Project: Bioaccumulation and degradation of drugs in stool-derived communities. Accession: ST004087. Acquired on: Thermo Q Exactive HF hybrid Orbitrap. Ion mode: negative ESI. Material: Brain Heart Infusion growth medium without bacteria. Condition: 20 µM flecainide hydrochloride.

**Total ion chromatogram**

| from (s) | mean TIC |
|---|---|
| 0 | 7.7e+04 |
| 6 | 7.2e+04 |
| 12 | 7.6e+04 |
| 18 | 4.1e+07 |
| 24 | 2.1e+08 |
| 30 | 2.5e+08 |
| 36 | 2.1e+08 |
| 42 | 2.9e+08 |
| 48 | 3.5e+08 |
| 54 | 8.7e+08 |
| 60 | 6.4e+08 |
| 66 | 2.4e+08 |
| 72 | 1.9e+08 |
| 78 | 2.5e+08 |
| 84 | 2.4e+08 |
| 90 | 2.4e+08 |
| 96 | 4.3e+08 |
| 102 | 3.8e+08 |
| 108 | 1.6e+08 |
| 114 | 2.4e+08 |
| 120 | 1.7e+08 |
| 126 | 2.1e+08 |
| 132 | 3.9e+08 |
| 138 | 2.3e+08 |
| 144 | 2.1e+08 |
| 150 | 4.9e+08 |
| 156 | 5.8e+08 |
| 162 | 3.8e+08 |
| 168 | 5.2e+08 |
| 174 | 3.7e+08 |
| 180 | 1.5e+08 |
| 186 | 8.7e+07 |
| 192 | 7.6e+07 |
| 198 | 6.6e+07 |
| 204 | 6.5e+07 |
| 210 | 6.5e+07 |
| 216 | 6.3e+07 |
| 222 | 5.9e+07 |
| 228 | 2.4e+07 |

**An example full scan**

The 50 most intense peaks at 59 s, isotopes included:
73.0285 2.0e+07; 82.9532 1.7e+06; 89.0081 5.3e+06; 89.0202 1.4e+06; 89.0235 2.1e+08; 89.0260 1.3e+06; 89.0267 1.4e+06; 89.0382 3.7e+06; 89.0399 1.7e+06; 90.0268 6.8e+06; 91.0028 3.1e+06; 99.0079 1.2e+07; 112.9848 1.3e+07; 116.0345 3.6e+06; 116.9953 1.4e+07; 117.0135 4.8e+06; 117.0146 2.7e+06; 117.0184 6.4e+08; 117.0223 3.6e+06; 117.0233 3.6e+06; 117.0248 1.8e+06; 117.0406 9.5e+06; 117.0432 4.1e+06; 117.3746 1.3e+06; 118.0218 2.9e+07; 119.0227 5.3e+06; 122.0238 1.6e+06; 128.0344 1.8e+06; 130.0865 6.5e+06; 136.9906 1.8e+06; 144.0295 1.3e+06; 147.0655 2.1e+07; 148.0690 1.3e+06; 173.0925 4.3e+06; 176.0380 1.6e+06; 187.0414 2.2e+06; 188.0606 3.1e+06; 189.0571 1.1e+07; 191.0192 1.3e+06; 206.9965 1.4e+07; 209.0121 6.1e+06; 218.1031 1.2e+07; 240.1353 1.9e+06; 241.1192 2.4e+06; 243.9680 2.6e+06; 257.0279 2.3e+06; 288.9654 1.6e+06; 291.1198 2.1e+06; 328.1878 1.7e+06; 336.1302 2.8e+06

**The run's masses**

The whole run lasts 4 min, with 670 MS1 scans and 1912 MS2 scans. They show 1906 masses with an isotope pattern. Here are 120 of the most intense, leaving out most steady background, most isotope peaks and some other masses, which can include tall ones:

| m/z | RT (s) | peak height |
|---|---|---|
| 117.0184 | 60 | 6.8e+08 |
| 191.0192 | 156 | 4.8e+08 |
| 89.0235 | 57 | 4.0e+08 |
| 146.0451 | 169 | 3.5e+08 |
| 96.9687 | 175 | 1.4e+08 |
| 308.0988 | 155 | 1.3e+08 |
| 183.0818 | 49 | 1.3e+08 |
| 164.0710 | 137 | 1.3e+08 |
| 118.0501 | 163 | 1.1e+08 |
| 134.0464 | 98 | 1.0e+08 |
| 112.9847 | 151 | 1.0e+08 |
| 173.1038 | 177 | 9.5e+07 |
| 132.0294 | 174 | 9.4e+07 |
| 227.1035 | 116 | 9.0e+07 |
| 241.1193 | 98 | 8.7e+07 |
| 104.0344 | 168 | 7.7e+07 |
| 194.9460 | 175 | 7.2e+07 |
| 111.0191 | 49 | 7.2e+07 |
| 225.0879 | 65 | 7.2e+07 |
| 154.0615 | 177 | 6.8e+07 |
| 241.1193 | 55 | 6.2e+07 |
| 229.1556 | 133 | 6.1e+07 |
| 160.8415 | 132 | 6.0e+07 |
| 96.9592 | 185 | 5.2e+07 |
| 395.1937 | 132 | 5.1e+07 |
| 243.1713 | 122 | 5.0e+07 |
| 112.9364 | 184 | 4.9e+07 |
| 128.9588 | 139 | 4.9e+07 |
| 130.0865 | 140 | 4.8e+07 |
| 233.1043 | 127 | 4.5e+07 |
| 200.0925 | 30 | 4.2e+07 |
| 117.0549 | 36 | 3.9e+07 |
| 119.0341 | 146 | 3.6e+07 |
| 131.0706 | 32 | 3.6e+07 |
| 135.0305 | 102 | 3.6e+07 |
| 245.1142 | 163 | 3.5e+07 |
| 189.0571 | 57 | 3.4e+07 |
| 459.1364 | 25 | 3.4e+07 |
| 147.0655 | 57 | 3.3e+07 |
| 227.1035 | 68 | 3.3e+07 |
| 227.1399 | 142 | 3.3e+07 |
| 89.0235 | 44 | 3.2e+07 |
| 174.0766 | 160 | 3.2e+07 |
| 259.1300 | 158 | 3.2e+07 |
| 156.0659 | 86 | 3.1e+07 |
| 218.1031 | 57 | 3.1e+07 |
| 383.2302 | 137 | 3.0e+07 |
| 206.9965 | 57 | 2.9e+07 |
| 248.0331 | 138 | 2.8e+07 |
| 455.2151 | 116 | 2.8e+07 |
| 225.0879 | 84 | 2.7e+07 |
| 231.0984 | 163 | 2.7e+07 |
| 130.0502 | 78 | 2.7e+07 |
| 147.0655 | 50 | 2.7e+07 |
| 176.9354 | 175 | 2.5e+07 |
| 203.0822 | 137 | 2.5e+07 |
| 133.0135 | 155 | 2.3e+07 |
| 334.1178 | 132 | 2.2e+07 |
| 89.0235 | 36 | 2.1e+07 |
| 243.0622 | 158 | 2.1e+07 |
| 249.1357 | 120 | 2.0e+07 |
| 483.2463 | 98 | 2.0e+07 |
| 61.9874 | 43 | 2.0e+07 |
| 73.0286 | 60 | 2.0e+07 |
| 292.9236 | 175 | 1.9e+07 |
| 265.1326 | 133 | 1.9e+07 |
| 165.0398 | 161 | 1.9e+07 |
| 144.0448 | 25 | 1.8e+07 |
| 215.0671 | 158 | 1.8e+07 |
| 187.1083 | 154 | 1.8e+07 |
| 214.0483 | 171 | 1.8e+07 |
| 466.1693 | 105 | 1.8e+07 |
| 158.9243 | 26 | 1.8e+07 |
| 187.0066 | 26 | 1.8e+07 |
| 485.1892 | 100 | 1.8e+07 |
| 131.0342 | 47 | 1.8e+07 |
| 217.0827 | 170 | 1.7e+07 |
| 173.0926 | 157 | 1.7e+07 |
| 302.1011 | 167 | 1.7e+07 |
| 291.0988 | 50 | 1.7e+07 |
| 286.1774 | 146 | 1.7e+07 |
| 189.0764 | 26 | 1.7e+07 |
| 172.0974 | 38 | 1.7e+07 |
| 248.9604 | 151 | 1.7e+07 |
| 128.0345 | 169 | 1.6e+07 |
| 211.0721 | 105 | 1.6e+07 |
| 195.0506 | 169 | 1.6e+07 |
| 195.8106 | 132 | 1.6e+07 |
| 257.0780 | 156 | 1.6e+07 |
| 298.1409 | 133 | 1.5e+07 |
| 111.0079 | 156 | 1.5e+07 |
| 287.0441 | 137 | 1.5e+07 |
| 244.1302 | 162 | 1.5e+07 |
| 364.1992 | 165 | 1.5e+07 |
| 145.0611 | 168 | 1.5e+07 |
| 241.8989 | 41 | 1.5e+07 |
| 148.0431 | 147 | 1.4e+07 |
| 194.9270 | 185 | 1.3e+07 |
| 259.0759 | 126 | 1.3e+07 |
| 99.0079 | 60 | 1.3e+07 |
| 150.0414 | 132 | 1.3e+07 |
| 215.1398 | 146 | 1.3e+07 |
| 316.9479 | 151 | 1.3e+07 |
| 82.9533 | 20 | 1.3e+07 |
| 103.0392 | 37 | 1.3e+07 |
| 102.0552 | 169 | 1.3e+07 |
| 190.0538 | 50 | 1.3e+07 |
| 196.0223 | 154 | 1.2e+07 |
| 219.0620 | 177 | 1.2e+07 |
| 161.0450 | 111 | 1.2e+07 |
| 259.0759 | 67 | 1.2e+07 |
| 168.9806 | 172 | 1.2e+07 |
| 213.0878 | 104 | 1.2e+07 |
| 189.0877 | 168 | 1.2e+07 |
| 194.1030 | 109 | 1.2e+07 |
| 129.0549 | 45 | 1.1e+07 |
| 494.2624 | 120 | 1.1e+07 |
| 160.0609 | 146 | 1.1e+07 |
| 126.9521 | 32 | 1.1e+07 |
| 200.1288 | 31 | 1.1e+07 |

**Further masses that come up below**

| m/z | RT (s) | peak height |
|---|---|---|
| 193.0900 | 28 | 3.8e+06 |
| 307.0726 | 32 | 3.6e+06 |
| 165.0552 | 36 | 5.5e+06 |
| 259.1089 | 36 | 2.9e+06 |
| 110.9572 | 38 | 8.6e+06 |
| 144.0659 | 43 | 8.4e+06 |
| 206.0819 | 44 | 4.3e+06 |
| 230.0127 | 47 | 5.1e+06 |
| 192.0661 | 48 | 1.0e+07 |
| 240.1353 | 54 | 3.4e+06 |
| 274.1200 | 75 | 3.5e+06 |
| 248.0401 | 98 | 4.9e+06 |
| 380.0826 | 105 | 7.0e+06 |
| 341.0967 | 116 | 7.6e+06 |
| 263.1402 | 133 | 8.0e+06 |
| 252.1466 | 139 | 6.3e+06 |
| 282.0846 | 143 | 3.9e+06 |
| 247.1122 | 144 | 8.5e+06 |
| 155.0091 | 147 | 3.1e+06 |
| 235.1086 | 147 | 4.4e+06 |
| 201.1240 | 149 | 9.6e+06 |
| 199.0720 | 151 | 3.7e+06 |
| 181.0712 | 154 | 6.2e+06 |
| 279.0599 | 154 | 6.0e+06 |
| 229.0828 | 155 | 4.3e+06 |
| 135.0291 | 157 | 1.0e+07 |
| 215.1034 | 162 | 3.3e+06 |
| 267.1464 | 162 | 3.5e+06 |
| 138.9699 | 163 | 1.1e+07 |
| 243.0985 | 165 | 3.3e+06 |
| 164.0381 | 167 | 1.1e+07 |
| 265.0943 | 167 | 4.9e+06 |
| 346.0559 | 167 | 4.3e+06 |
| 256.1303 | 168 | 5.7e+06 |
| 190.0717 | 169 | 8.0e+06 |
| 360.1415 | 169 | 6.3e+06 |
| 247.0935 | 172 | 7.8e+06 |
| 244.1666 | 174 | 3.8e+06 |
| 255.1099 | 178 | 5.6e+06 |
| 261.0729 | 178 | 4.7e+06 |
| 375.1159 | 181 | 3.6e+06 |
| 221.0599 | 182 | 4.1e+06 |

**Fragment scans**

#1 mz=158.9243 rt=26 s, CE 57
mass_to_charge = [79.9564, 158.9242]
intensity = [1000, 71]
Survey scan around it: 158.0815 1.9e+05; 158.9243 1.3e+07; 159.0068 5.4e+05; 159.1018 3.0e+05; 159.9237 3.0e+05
[M-H]- of CH4O3S3, probably (sulfodisulfanyl)methane, CSSS(=O)(=O)O. This scan alone may not settle the call. (p = 0.74).
Ranked candidates for CH4O3S3 [M-H]-:
  (sulfodisulfanyl)methane, CSSS(=O)(=O)O (0.74)
  something else (0.26)

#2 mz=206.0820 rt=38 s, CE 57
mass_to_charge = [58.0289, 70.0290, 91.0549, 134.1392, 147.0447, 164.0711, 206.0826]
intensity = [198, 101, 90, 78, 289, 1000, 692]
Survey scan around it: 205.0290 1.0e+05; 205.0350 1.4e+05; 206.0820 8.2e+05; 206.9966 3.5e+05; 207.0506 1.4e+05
Level 2: N-acetylphenylalanine | C11H13NO3 | [M-H]- | C(Cc1ccccc1)(NC(C)=O)C(=O)O.
Peak formulas, by exact mass:
  58.0289: C2H4NO-
  70.0290: C3H4NO-
  91.0549: C7H7- (*Cc1ccccc1)
  147.0447: C9H7O2- (*C(Cc1ccccc1)C(=O)O)
  164.0711: C9H10NO2- (C2H2O lost)
  206.0826: C11H12NO3- (precursor)

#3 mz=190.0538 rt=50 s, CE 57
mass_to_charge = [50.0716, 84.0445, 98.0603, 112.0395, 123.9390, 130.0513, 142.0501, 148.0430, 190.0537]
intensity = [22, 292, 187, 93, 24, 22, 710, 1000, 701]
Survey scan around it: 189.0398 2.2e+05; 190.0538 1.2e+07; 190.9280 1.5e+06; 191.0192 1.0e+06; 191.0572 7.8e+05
[M-H]- of N-acetyl-dl-methionine (C7H13NO3S); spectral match. CSCCC(N=C(C)O)C(=O)O.
Peak formulas, by exact mass:
  84.0445: C4H6NO-
  98.0603: C5H8NO- (C2H4O2S lost)
  112.0395: C5H6NO2- (C2H6OS lost)
  142.0501: C6H8NO3- (CH4S lost)
  148.0430: C5H10NO2S- (C2H2O lost)
  190.0537: C7H12NO3S- (precursor)

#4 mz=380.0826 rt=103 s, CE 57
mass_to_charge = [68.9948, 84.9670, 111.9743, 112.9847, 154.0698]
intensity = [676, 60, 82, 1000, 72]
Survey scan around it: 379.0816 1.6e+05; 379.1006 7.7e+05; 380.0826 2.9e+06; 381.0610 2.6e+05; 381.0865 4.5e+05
[M+CF3COO]- of C10H13N5O4, probably Adenosine, Nc1ncnc2c1ncn2C1OC(CO)C(O)C1O. This ion alone may not settle the call. (p = 0.73).
Peak formulas, by exact mass:
  68.9948: CF3-
  112.9847: C2F3O2-

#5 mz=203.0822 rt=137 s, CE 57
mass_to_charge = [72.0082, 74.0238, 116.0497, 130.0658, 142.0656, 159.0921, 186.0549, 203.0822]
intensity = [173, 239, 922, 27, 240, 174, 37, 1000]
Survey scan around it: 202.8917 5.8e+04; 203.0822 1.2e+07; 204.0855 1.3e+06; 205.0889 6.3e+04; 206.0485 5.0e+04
C11H12N2O2, seen as [M-H]-. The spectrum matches Tryptophan, c1ccc2[nH]cc(CC(N)C(=O)O)c2c1 (MSI level 2). Belongs to Indoles and derivatives.
Peak formulas, by exact mass:
  72.0082: C2H2NO2-
  74.0238: C2H4NO2- glycinate
  116.0497: C8H6N- (*c1c[nH]c2ccccc12)
  130.0658: C9H8N- (*Cc1c[nH]c2ccccc12)
  142.0656: C10H8N- (CH3NO2 lost)
  159.0921: C10H11N2- (CO2 lost)
  186.0549: C11H8NO2- (NH3 lost)
  203.0822: C11H11N2O2- (precursor)

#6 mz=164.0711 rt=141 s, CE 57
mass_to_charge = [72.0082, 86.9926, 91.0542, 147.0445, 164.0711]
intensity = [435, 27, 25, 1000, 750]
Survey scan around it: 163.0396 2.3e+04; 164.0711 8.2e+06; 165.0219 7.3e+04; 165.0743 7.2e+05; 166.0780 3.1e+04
Phenylalanine, NC(Cc1ccccc1)C(=O)O; C9H11NO2, [M-H]-. No standard was run. (p = 0.97). Class: Carboxylic acids and derivatives.
Peak formulas, by exact mass:
  72.0082: C2H2NO2- (C7H8 lost)
  147.0445: C9H7O2- (NH3 lost)
  164.0711: C9H10NO2- (precursor)
Ranked candidates for C9H11NO2 [M-H]-:
  Phenylalanine, NC(Cc1ccccc1)C(=O)O (0.97)
  something else (0.03)

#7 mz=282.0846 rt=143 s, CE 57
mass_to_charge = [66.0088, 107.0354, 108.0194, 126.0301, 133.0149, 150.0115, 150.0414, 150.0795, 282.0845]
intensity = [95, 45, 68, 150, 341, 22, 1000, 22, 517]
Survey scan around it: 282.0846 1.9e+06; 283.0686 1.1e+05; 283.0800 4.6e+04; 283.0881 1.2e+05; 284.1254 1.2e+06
[M-H]-, C10H13N5O5, Nc1nc(=O)c2ncn(C3OC(CO)C(O)C3O)c2[nH]1, Guanosine [level 2]. Belongs to Nucleosides, nucleotides, and analogues > Purine nucleosides.
Peak formulas, by exact mass:
  108.0194: C4H2N3O-
  126.0301: C4H4N3O2-
  150.0414: C5H4N5O- (*n1cnc2c(=O)nc(N)[nH]c21)
  282.0845: C10H12N5O5- (precursor)

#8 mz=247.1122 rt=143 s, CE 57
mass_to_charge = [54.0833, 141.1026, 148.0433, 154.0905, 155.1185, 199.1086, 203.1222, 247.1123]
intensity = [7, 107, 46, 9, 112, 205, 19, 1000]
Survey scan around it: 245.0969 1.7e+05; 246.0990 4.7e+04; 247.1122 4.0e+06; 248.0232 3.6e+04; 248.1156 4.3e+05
[M-H]- of C10H20N2O3S; probably CSCCC(NC(=O)C(N)C(C)C)C(=O)O or a near isomer. (p = 0.84). Class: Carboxylic acids and derivatives.
Peak formulas, by exact mass:
  141.1026: C7H13N2O-
  148.0433: C5H10NO2S- (C5H9NO lost)
  155.1185: C8H15N2O- (C2H4O2S lost)
  199.1086: C9H15N2O3- (CH4S lost)
  203.1222: C9H19N2OS- (CO2 lost)
  247.1123: C10H19N2O3S- (precursor)

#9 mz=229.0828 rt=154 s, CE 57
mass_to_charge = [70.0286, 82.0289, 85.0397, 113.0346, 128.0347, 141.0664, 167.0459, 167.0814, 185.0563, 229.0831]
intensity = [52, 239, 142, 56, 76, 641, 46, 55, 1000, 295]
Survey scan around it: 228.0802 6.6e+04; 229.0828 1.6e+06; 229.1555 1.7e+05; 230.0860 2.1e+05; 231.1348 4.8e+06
[M-H]- of C9H14N2O5; probably CC(O)C(NC(=O)C1CCC(=O)N1)C(=O)O or a near isomer. (p = 0.73). Class: Carboxylic acids and derivatives.
Peak formulas, by exact mass:
  70.0286: C3H4NO-
  82.0289: C4H4NO-
  85.0397: C3H5N2O-
  113.0346: C4H5N2O2-
  128.0347: C5H6NO3-
  141.0664: C6H9N2O2- (C3H4O3 lost)
  167.0459: C7H7N2O3- (C2H6O2 lost)
  167.0814: C8H11N2O2- (CH2O3 lost)
  185.0563: C7H9N2O4- (C2H4O lost)
  229.0831: C9H13N2O5- (precursor)

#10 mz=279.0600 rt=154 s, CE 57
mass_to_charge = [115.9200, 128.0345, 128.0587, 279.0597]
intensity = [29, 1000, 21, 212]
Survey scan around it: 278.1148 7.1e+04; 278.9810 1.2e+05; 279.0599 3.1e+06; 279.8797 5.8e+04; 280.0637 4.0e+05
[M+Na-2H]- of C10H14N2O6; a weak lead is PyroGlu-Glu, O=C(O)CCC(NC(=O)C1CCC(=O)N1)C(=O)O or something close to it. (p = 0.65). Class: Carboxylic acids and derivatives. This ion alone may not settle the call.
Peak formulas, by exact mass:
  128.0345: C5H6NO3-
  279.0597: C10H12N2NaO6- (precursor)

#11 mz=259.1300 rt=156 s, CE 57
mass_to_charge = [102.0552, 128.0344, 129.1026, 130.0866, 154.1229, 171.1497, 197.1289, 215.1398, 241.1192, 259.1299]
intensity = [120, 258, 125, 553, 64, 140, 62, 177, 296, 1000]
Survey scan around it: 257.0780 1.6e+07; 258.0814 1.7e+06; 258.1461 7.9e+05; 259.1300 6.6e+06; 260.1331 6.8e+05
[M-H]- of C11H20N2O5; a weak lead is Leu-Glu, CC(C)CC(N)C(=O)NC(CCC(=O)O)C(=O)O or something close to it. (p = 0.69). Class: Carboxylic acids and derivatives.
Peak formulas, by exact mass:
  102.0552: C4H8NO2-
  128.0344: C5H6NO3-
  129.1026: C6H13N2O-
  130.0866: C6H12NO2-
  154.1229: C9H16NO-
  171.1497: C9H19N2O- (C2O4 lost)
  197.1289: C10H17N2O2- (CH2O3 lost)
  215.1398: C10H19N2O3- (CO2 lost)
  241.1192: C11H17N2O4- (H2O lost)
  259.1299: C11H19N2O5- (precursor)
Ranked candidates for C11H20N2O5 [M-H]-:
  Leu-Glu, CC(C)CC(N)C(=O)NC(CCC(=O)O)C(=O)O (0.10)
  Isoleucylglutamate, CCC(C)C(N)C(=O)NC(CCC(=O)O)C(=O)O (0.07)
  something else (0.83)

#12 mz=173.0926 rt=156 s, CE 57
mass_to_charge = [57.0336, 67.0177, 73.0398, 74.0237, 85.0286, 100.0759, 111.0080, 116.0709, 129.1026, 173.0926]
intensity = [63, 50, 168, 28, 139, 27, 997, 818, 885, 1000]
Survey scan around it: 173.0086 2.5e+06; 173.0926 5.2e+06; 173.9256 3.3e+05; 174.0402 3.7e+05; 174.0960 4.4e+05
[M-H]- of C7H14N2O3; a weak lead is Gly-Val, CC(C)C(NC(=O)CN)C(=O)O or something close to it. (p = 0.69). Class: Carboxylic acids and derivatives.
Peak formulas, by exact mass:
  57.0336: C3H5O-
  67.0177: C4H3O-
  73.0398: C2H5N2O-
  85.0286: C4H5O2- (C3H8N2O lost)
  116.0709: C5H10NO2- (C2H3NO lost)
  129.1026: C6H13N2O- (CO2 lost)
  173.0926: C7H13N2O3- (precursor)

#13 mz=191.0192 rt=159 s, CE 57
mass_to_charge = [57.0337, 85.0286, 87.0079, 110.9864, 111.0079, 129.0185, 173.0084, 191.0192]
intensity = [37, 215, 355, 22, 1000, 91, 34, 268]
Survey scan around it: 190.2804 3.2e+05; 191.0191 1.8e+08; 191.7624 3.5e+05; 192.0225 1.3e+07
C6H8O7, seen as [M-H]-. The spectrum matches Citric acid, O=C(O)CC(O)(CC(=O)O)C(=O)O (MSI level 2). Belongs to Organic acids and derivatives > Carboxylic acids and derivatives.
Peak formulas, by exact mass:
  57.0337: C3H5O-
  85.0286: C4H5O2-
  87.0079: C3H3O3-
  111.0079: C5H3O3- (CH4O4 lost)
  129.0185: C5H5O4- (CH2O3 lost)
  173.0084: C6H5O6- (H2O lost)
  191.0192: C6H7O7- (precursor)

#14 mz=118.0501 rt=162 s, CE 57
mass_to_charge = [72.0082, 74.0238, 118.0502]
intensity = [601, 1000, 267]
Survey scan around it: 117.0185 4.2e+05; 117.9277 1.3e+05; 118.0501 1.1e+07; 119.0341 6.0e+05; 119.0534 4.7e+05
threonine, CC(O)C(N)C(=O)O; C4H9NO3, [M-H]-. No standard was run. (p = 0.93). Class: Carboxylic acids and derivatives.
Peak formulas, by exact mass:
  72.0082: C2H2NO2- (C2H6O lost)
  74.0238: C2H4NO2- glycinate
  118.0502: C4H8NO3- (precursor)
Ranked candidates for C4H9NO3 [M-H]-:
  threonine, CC(O)C(N)C(=O)O (0.93)
  something else (0.07)

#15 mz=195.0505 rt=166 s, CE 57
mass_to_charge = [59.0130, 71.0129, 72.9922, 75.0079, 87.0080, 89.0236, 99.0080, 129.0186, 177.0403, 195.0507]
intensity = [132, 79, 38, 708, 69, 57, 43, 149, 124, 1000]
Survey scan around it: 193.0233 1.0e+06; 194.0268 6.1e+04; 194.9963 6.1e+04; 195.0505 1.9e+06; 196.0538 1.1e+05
Formula C6H12O7, ion [M-H]-. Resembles Gluconic acid (O=C(O)C(O)C(O)C(O)C(O)CO) but not peak for peak; possibly an isomer.
Peak formulas, by exact mass:
  59.0130: C2H3O2-
  71.0129: C3H3O2-
  72.9922: C2HO3-
  75.0079: C2H3O3-
  87.0080: C3H3O3-
  89.0236: C3H5O3-
  99.0080: C4H3O3-
  129.0186: C5H5O4-
  177.0403: C6H9O6- (H2O lost)
  195.0507: C6H11O7- (precursor)

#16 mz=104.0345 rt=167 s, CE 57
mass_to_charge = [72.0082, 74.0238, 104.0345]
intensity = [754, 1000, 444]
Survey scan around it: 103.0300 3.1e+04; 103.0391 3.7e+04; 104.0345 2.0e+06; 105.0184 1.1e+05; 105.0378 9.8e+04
[M-H]- of C3H7NO3, probably SERINE, NC(CO)C(=O)O. (p = 0.86). Class: Carboxylic acids and derivatives. This scan alone may not settle the call.
Peak formulas, by exact mass:
  72.0082: C2H2NO2- (CH4O lost)
  74.0238: C2H4NO2- glycinate
  104.0345: C3H6NO3- (precursor)
Ranked candidates for C3H7NO3 [M-H]-:
  SERINE, NC(CO)C(=O)O (0.86)
  something else (0.14)

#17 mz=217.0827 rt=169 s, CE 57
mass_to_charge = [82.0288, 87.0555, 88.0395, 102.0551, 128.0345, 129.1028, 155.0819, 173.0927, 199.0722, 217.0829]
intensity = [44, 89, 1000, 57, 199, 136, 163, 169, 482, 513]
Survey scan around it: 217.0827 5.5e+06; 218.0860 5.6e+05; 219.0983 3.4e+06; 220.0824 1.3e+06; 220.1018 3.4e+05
[M-H]- of C8H14N2O5; probably Alanine glutamate, CC(N)C(=O)NC(CCC(=O)O)C(=O)O or a near isomer. (p = 0.76). Class: Carboxylic acids and derivatives.
Peak formulas, by exact mass:
  82.0288: C4H4NO-
  87.0555: C3H7N2O-
  88.0395: C3H6NO2-
  102.0551: C4H8NO2-
  128.0345: C5H6NO3- (C3H7NO2 lost)
  129.1028: C6H13N2O- (C2O4 lost)
  155.0819: C7H11N2O2- (CH2O3 lost)
  173.0927: C7H13N2O3- (CO2 lost)
  199.0722: C8H11N2O4- (H2O lost)
  217.0829: C8H13N2O5- (precursor)

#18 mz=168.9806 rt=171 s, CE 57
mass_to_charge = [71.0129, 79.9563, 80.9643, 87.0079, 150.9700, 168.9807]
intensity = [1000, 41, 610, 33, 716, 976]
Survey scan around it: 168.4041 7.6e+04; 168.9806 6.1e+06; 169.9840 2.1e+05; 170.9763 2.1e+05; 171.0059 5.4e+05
[M-H]- of C3H6O6S, probably 3-sulfolactic acid, O=C(O)C(O)CS(=O)(=O)O. (p = 0.77).
Peak formulas, by exact mass:
  71.0129: C3H3O2- (H2O4S lost)
  80.9643: HO3S- (C3H4O3 lost)
  150.9700: C3H3O5S- (H2O lost)
  168.9807: C3H5O6S- (precursor)
Ranked candidates for C3H6O6S [M-H]-:
  3-sulfolactic acid, O=C(O)C(O)CS(=O)(=O)O (0.77)
  something else (0.23)

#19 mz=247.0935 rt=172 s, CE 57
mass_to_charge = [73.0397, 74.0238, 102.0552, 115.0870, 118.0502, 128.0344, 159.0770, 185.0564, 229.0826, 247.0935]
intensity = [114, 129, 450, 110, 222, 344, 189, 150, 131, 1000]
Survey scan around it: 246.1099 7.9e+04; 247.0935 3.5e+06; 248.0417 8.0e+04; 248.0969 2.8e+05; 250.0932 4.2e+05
[M-H]- of C9H16N2O6; a weak lead is Thr-Glu, CC(O)C(N)C(=O)NC(CCC(=O)O)C(=O)O or something close to it. (p = 0.66). Class: Carboxylic acids and derivatives.
Peak formulas, by exact mass:
  73.0397: C2H5N2O-
  74.0238: C2H4NO2-
  102.0552: C4H8NO2-
  115.0870: C5H11N2O-
  118.0502: C4H8NO3-
  128.0344: C5H6NO3-
  159.0770: C6H11N2O3- (C3H4O3 lost)
  185.0564: C7H9N2O4- (C2H6O2 lost)
  229.0826: C9H13N2O5- (H2O lost)
  247.0935: C9H15N2O6- (precursor)

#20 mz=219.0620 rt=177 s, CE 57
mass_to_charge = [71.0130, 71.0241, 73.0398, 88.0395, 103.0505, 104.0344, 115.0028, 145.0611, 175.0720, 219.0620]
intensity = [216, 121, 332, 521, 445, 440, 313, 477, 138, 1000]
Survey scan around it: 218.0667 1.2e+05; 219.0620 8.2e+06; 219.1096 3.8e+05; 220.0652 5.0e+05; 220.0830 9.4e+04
[M-H]- of C7H12N2O6; a weak lead is H-ser-asp-oh, NC(CO)C(=O)NC(CC(=O)O)C(=O)O or something close to it. (p = 0.63). Class: Carboxylic acids and derivatives.
Peak formulas, by exact mass:
  71.0130: C3H3O2-
  71.0241: C2H3N2O-
  73.0398: C2H5N2O-
  88.0395: C3H6NO2-
  103.0505: C3H7N2O2-
  104.0344: C3H6NO3-
  115.0028: C4H3O4-
  145.0611: C5H9N2O3- (C2H2O3 lost)
  175.0720: C6H11N2O4- (CO2 lost)
  219.0620: C7H11N2O6- (precursor)

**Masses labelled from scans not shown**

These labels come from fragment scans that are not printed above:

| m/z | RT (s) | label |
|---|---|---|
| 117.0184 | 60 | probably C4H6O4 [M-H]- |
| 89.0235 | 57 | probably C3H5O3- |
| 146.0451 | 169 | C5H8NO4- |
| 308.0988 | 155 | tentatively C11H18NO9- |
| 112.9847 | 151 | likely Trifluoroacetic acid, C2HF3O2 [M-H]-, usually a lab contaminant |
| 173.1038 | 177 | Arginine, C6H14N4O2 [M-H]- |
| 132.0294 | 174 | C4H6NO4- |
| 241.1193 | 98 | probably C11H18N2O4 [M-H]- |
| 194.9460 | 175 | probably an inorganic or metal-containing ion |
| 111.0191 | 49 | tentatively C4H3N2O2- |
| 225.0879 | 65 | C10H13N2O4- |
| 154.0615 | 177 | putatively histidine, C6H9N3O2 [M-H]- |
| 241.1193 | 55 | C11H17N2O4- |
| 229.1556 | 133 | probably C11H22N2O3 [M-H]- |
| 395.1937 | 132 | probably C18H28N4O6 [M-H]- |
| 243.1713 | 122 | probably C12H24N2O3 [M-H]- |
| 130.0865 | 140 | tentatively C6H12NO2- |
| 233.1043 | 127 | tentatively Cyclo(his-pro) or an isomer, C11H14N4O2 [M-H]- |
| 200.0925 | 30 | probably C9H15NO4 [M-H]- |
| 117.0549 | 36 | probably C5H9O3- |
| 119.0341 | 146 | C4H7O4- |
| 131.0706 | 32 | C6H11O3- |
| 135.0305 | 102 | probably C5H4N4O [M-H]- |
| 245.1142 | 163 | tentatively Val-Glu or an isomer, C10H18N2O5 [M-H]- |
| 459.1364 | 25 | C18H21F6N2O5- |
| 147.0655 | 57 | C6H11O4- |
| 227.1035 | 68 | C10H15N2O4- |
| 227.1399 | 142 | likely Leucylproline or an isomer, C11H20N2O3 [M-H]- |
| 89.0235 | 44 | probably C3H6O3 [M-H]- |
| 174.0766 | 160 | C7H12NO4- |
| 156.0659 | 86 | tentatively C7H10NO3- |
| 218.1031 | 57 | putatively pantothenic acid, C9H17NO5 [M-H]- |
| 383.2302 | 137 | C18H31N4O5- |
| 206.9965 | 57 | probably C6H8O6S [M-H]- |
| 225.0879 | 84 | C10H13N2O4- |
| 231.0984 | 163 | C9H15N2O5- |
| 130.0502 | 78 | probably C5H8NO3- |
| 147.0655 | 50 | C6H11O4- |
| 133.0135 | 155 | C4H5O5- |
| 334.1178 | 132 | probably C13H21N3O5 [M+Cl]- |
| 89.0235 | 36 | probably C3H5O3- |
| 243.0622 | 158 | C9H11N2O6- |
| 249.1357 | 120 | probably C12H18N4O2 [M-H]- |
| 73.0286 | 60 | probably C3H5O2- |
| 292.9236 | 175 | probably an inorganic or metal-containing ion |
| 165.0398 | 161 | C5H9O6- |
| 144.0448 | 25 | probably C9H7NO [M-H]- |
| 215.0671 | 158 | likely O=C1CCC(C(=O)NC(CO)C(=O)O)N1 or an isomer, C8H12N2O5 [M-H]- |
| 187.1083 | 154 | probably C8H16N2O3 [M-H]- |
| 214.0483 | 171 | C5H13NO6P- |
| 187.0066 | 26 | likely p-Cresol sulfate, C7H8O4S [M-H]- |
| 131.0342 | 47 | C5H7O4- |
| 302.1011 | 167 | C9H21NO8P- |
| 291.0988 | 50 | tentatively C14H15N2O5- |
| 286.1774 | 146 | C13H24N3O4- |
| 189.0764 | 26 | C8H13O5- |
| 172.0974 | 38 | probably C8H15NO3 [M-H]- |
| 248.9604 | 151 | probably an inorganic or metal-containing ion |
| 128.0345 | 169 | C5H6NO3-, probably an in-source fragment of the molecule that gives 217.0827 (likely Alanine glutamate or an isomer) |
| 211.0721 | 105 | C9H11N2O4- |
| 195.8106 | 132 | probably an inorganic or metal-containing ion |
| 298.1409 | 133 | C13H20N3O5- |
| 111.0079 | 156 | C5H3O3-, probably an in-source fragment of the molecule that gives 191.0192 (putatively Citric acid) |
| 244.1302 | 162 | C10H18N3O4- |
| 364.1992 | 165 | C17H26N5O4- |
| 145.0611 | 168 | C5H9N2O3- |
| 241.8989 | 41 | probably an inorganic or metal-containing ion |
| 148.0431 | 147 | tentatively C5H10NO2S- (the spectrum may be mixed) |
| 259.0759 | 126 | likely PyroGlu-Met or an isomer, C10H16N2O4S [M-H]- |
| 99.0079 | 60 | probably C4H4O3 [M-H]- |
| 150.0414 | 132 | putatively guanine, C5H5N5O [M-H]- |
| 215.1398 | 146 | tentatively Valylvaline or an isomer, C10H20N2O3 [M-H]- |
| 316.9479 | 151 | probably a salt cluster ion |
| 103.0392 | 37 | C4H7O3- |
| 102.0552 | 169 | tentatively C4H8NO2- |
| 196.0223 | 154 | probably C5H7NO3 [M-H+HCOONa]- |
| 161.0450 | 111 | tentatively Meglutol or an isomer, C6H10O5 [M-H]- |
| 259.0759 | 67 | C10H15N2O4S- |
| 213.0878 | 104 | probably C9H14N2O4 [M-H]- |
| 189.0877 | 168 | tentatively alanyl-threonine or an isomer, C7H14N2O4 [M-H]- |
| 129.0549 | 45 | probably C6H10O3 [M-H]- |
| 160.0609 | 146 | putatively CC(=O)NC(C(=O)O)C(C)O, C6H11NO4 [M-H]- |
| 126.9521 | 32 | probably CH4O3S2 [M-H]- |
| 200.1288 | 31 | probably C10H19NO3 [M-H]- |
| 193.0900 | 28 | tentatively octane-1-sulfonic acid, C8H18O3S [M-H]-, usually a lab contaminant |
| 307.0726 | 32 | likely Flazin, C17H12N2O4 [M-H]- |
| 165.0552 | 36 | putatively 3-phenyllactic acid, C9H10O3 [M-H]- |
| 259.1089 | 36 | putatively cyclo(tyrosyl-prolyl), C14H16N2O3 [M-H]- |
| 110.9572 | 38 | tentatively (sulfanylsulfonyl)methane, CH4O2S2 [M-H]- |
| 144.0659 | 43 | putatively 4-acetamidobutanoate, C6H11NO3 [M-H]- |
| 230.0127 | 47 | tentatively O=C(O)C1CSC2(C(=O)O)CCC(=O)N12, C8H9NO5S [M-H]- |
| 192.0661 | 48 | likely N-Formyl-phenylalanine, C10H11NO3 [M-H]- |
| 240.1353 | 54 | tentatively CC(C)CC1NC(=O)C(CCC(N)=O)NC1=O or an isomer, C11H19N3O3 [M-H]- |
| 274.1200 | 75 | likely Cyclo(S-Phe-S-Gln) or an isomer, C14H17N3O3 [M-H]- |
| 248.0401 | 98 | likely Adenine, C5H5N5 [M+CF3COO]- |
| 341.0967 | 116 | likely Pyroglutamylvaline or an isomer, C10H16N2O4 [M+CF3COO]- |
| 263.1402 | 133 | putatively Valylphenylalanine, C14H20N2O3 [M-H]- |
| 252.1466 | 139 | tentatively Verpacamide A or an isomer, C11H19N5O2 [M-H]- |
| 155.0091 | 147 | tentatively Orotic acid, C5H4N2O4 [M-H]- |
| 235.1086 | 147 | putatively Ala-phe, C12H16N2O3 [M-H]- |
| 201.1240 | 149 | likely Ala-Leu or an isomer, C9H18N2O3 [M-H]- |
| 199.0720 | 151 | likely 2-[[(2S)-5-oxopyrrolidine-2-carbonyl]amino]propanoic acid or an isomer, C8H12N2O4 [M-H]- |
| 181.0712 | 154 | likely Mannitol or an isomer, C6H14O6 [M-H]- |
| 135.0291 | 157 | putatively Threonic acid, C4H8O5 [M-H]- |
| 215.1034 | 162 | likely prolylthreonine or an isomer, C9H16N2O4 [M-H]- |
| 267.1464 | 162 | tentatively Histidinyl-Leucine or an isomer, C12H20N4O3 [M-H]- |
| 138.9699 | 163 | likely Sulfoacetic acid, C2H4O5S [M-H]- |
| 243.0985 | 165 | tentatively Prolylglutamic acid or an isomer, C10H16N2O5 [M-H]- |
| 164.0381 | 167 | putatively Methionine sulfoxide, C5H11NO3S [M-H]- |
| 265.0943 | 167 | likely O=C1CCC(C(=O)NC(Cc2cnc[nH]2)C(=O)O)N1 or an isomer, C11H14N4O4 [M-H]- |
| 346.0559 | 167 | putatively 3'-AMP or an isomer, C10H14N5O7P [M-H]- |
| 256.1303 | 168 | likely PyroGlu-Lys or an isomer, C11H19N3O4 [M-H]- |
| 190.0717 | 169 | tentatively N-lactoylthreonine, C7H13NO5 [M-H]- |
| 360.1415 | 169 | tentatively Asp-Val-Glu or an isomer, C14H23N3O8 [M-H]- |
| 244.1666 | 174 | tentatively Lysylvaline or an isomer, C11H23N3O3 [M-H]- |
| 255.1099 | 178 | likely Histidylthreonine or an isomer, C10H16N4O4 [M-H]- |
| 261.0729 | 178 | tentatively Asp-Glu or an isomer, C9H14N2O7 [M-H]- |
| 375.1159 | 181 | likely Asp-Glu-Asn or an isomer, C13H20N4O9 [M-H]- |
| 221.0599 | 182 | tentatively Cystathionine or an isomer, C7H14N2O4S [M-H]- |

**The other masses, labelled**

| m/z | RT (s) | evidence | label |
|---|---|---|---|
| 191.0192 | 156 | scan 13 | putatively Citric acid, C6H8O7 [M-H]- |
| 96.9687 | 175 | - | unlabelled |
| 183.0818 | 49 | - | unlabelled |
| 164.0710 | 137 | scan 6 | Phenylalanine, C9H11NO2 [M-H]- |
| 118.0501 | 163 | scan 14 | threonine, C4H9NO3 [M-H]- |
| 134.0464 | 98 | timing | probably [M-H]- of the molecule that gives 248.0401 (likely Adenine) |
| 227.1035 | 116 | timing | probably [M-H]- of the molecule that gives 341.0967 (likely Pyroglutamylvaline or an isomer) |
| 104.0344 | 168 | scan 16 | likely SERINE, C3H7NO3 [M-H]- |
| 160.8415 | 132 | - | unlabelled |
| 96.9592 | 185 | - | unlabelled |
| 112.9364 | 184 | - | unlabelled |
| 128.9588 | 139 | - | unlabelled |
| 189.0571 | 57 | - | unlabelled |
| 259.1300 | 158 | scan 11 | tentatively Leu-Glu or an isomer, C11H20N2O5 [M-H]- |
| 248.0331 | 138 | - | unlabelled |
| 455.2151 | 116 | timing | probably [2M-H]- of the molecule that gives 341.0967 (likely Pyroglutamylvaline or an isomer) |
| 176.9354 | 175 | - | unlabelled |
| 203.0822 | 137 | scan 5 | putatively Tryptophan, C11H12N2O2 [M-H]- |
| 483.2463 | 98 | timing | probably [2M-H]- of the molecule that gives 241.1193 (C11H18N2O4) |
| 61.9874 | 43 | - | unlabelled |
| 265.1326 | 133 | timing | probably [M+Cl]- of the molecule that gives 229.1556 (C11H22N2O3) |
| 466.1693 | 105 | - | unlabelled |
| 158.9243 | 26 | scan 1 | likely (sulfodisulfanyl)methane, CH4O3S3 [M-H]- |
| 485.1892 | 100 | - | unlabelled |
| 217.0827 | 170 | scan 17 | likely Alanine glutamate or an isomer, C8H14N2O5 [M-H]- |
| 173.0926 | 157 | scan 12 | tentatively Gly-Val or an isomer, C7H14N2O3 [M-H]- |
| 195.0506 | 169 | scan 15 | tentatively Gluconic acid or an isomer, C6H12O7 [M-H]- |
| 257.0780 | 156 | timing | probably [M-H]- of the molecule that gives 279.0599 (tentatively PyroGlu-Glu or an isomer) |
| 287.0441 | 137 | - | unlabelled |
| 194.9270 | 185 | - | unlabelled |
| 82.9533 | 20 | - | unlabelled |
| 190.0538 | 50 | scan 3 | putatively N-acetyl-dl-methionine, C7H13NO3S [M-H]- |
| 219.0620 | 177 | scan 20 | tentatively H-ser-asp-oh or an isomer, C7H12N2O6 [M-H]- |
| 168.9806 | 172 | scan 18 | likely 3-sulfolactic acid, C3H6O6S [M-H]- |
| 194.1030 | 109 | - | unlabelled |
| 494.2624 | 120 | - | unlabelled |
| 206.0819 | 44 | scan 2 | putatively N-acetylphenylalanine, C11H13NO3 [M-H]- |
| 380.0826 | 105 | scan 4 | likely Adenosine, C10H13N5O4 [M+CF3COO]- |
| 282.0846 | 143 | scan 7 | putatively Guanosine, C10H13N5O5 [M-H]- |
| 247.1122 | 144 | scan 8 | likely CSCCC(NC(=O)C(N)C(C)C)C(=O)O or an isomer, C10H20N2O3S [M-H]- |
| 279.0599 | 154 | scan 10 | tentatively PyroGlu-Glu or an isomer, C10H14N2O6 [M+Na-2H]- |
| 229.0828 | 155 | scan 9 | likely CC(O)C(NC(=O)C1CCC(=O)N1)C(=O)O or an isomer, C9H14N2O5 [M-H]- |
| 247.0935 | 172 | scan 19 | tentatively Thr-Glu or an isomer, C9H16N2O6 [M-H]- |

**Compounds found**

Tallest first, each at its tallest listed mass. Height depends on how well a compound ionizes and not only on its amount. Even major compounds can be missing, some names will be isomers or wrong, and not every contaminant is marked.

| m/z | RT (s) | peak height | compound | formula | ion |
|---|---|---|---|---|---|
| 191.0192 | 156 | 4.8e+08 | putatively Citric acid | C6H8O7 | [M-H]- |
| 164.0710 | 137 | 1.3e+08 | Phenylalanine | C9H11NO2 | [M-H]- |
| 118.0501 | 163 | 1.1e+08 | threonine | C4H9NO3 | [M-H]- |
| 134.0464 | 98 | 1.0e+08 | likely Adenine | C5H5N5 | probably [M-H]- |
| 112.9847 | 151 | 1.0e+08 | likely Trifluoroacetic acid, usually a lab contaminant | C2HF3O2 | [M-H]- |
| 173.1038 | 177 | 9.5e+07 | Arginine | C6H14N4O2 | [M-H]- |
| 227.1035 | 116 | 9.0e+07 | likely Pyroglutamylvaline or an isomer | C10H16N2O4 | probably [M-H]- |
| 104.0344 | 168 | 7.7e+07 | likely SERINE | C3H7NO3 | [M-H]- |
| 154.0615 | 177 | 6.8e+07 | putatively histidine | C6H9N3O2 | [M-H]- |
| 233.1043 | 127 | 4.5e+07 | tentatively Cyclo(his-pro) or an isomer | C11H14N4O2 | [M-H]- |
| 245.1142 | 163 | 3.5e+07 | tentatively Val-Glu or an isomer | C10H18N2O5 | [M-H]- |
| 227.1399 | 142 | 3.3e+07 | likely Leucylproline or an isomer | C11H20N2O3 | [M-H]- |
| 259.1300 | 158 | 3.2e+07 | tentatively Leu-Glu or an isomer | C11H20N2O5 | [M-H]- |
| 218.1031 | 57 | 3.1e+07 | putatively pantothenic acid | C9H17NO5 | [M-H]- |
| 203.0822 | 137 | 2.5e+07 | putatively Tryptophan | C11H12N2O2 | [M-H]- |
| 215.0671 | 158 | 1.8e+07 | likely O=C1CCC(C(=O)NC(CO)C(=O)O)N1 or an isomer | C8H12N2O5 | [M-H]- |
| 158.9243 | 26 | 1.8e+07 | likely (sulfodisulfanyl)methane | CH4O3S3 | [M-H]- |
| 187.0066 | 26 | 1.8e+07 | likely p-Cresol sulfate | C7H8O4S | [M-H]- |
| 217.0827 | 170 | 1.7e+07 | likely Alanine glutamate or an isomer | C8H14N2O5 | [M-H]- |
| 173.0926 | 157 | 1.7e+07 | tentatively Gly-Val or an isomer | C7H14N2O3 | [M-H]- |
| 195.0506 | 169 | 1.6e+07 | tentatively Gluconic acid or an isomer | C6H12O7 | [M-H]- |
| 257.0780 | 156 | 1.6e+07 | tentatively PyroGlu-Glu or an isomer | C10H14N2O6 | probably [M-H]- |
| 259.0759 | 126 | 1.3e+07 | likely PyroGlu-Met or an isomer | C10H16N2O4S | [M-H]- |
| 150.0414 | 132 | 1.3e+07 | putatively guanine | C5H5N5O | [M-H]- |
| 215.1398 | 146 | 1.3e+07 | tentatively Valylvaline or an isomer | C10H20N2O3 | [M-H]- |
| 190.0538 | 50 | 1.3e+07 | putatively N-acetyl-dl-methionine | C7H13NO3S | [M-H]- |
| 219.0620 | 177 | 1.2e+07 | tentatively H-ser-asp-oh or an isomer | C7H12N2O6 | [M-H]- |
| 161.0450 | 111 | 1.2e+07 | tentatively Meglutol or an isomer | C6H10O5 | [M-H]- |
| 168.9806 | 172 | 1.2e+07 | likely 3-sulfolactic acid | C3H6O6S | [M-H]- |
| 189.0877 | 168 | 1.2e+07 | tentatively alanyl-threonine or an isomer | C7H14N2O4 | [M-H]- |
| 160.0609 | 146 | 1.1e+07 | putatively CC(=O)NC(C(=O)O)C(C)O | C6H11NO4 | [M-H]- |
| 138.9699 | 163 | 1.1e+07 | likely Sulfoacetic acid | C2H4O5S | [M-H]- |
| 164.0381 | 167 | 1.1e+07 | putatively Methionine sulfoxide | C5H11NO3S | [M-H]- |
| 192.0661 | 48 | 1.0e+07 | likely N-Formyl-phenylalanine | C10H11NO3 | [M-H]- |
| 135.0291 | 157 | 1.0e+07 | putatively Threonic acid | C4H8O5 | [M-H]- |
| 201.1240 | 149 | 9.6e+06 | likely Ala-Leu or an isomer | C9H18N2O3 | [M-H]- |
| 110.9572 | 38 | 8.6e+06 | tentatively (sulfanylsulfonyl)methane | CH4O2S2 | [M-H]- |
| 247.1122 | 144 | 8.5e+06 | likely CSCCC(NC(=O)C(N)C(C)C)C(=O)O or an isomer | C10H20N2O3S | [M-H]- |
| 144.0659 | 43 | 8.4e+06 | putatively 4-acetamidobutanoate | C6H11NO3 | [M-H]- |
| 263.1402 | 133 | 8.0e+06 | putatively Valylphenylalanine | C14H20N2O3 | [M-H]- |
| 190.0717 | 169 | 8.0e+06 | tentatively N-lactoylthreonine | C7H13NO5 | [M-H]- |
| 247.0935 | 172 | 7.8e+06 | tentatively Thr-Glu or an isomer | C9H16N2O6 | [M-H]- |
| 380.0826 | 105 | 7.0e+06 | likely Adenosine | C10H13N5O4 | [M+CF3COO]- |
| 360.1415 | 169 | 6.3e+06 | tentatively Asp-Val-Glu or an isomer | C14H23N3O8 | [M-H]- |
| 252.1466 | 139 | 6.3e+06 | tentatively Verpacamide A or an isomer | C11H19N5O2 | [M-H]- |
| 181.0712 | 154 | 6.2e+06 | likely Mannitol or an isomer | C6H14O6 | [M-H]- |
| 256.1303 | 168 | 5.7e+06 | likely PyroGlu-Lys or an isomer | C11H19N3O4 | [M-H]- |
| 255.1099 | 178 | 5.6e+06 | likely Histidylthreonine or an isomer | C10H16N4O4 | [M-H]- |
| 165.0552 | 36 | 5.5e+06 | putatively 3-phenyllactic acid | C9H10O3 | [M-H]- |
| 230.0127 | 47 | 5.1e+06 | tentatively O=C(O)C1CSC2(C(=O)O)CCC(=O)N12 | C8H9NO5S | [M-H]- |
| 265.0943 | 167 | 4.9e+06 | likely O=C1CCC(C(=O)NC(Cc2cnc[nH]2)C(=O)O)N1 or an isomer | C11H14N4O4 | [M-H]- |
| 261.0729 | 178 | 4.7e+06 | tentatively Asp-Glu or an isomer | C9H14N2O7 | [M-H]- |
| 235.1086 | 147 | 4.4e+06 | putatively Ala-phe | C12H16N2O3 | [M-H]- |
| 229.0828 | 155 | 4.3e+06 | likely CC(O)C(NC(=O)C1CCC(=O)N1)C(=O)O or an isomer | C9H14N2O5 | [M-H]- |
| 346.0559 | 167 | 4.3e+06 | putatively 3'-AMP or an isomer | C10H14N5O7P | [M-H]- |
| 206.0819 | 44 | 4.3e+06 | putatively N-acetylphenylalanine | C11H13NO3 | [M-H]- |
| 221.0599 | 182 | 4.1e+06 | tentatively Cystathionine or an isomer | C7H14N2O4S | [M-H]- |
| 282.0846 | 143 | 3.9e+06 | putatively Guanosine | C10H13N5O5 | [M-H]- |
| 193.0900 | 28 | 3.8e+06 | tentatively octane-1-sulfonic acid, usually a lab contaminant | C8H18O3S | [M-H]- |
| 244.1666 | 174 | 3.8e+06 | tentatively Lysylvaline or an isomer | C11H23N3O3 | [M-H]- |
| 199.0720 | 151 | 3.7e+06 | likely 2-[[(2S)-5-oxopyrrolidine-2-carbonyl]amino]propanoic acid or an isomer | C8H12N2O4 | [M-H]- |
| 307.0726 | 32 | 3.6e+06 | likely Flazin | C17H12N2O4 | [M-H]- |
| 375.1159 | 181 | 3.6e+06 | likely Asp-Glu-Asn or an isomer | C13H20N4O9 | [M-H]- |
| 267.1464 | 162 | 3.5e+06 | tentatively Histidinyl-Leucine or an isomer | C12H20N4O3 | [M-H]- |
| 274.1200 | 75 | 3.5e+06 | likely Cyclo(S-Phe-S-Gln) or an isomer | C14H17N3O3 | [M-H]- |
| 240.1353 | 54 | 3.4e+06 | tentatively CC(C)CC1NC(=O)C(CCC(N)=O)NC1=O or an isomer | C11H19N3O3 | [M-H]- |
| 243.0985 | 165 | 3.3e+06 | tentatively Prolylglutamic acid or an isomer | C10H16N2O5 | [M-H]- |
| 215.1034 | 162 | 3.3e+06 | likely prolylthreonine or an isomer | C9H16N2O4 | [M-H]- |
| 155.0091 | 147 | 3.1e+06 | tentatively Orotic acid | C5H4N2O4 | [M-H]- |
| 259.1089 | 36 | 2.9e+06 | putatively cyclo(tyrosyl-prolyl) | C14H16N2O3 | [M-H]- |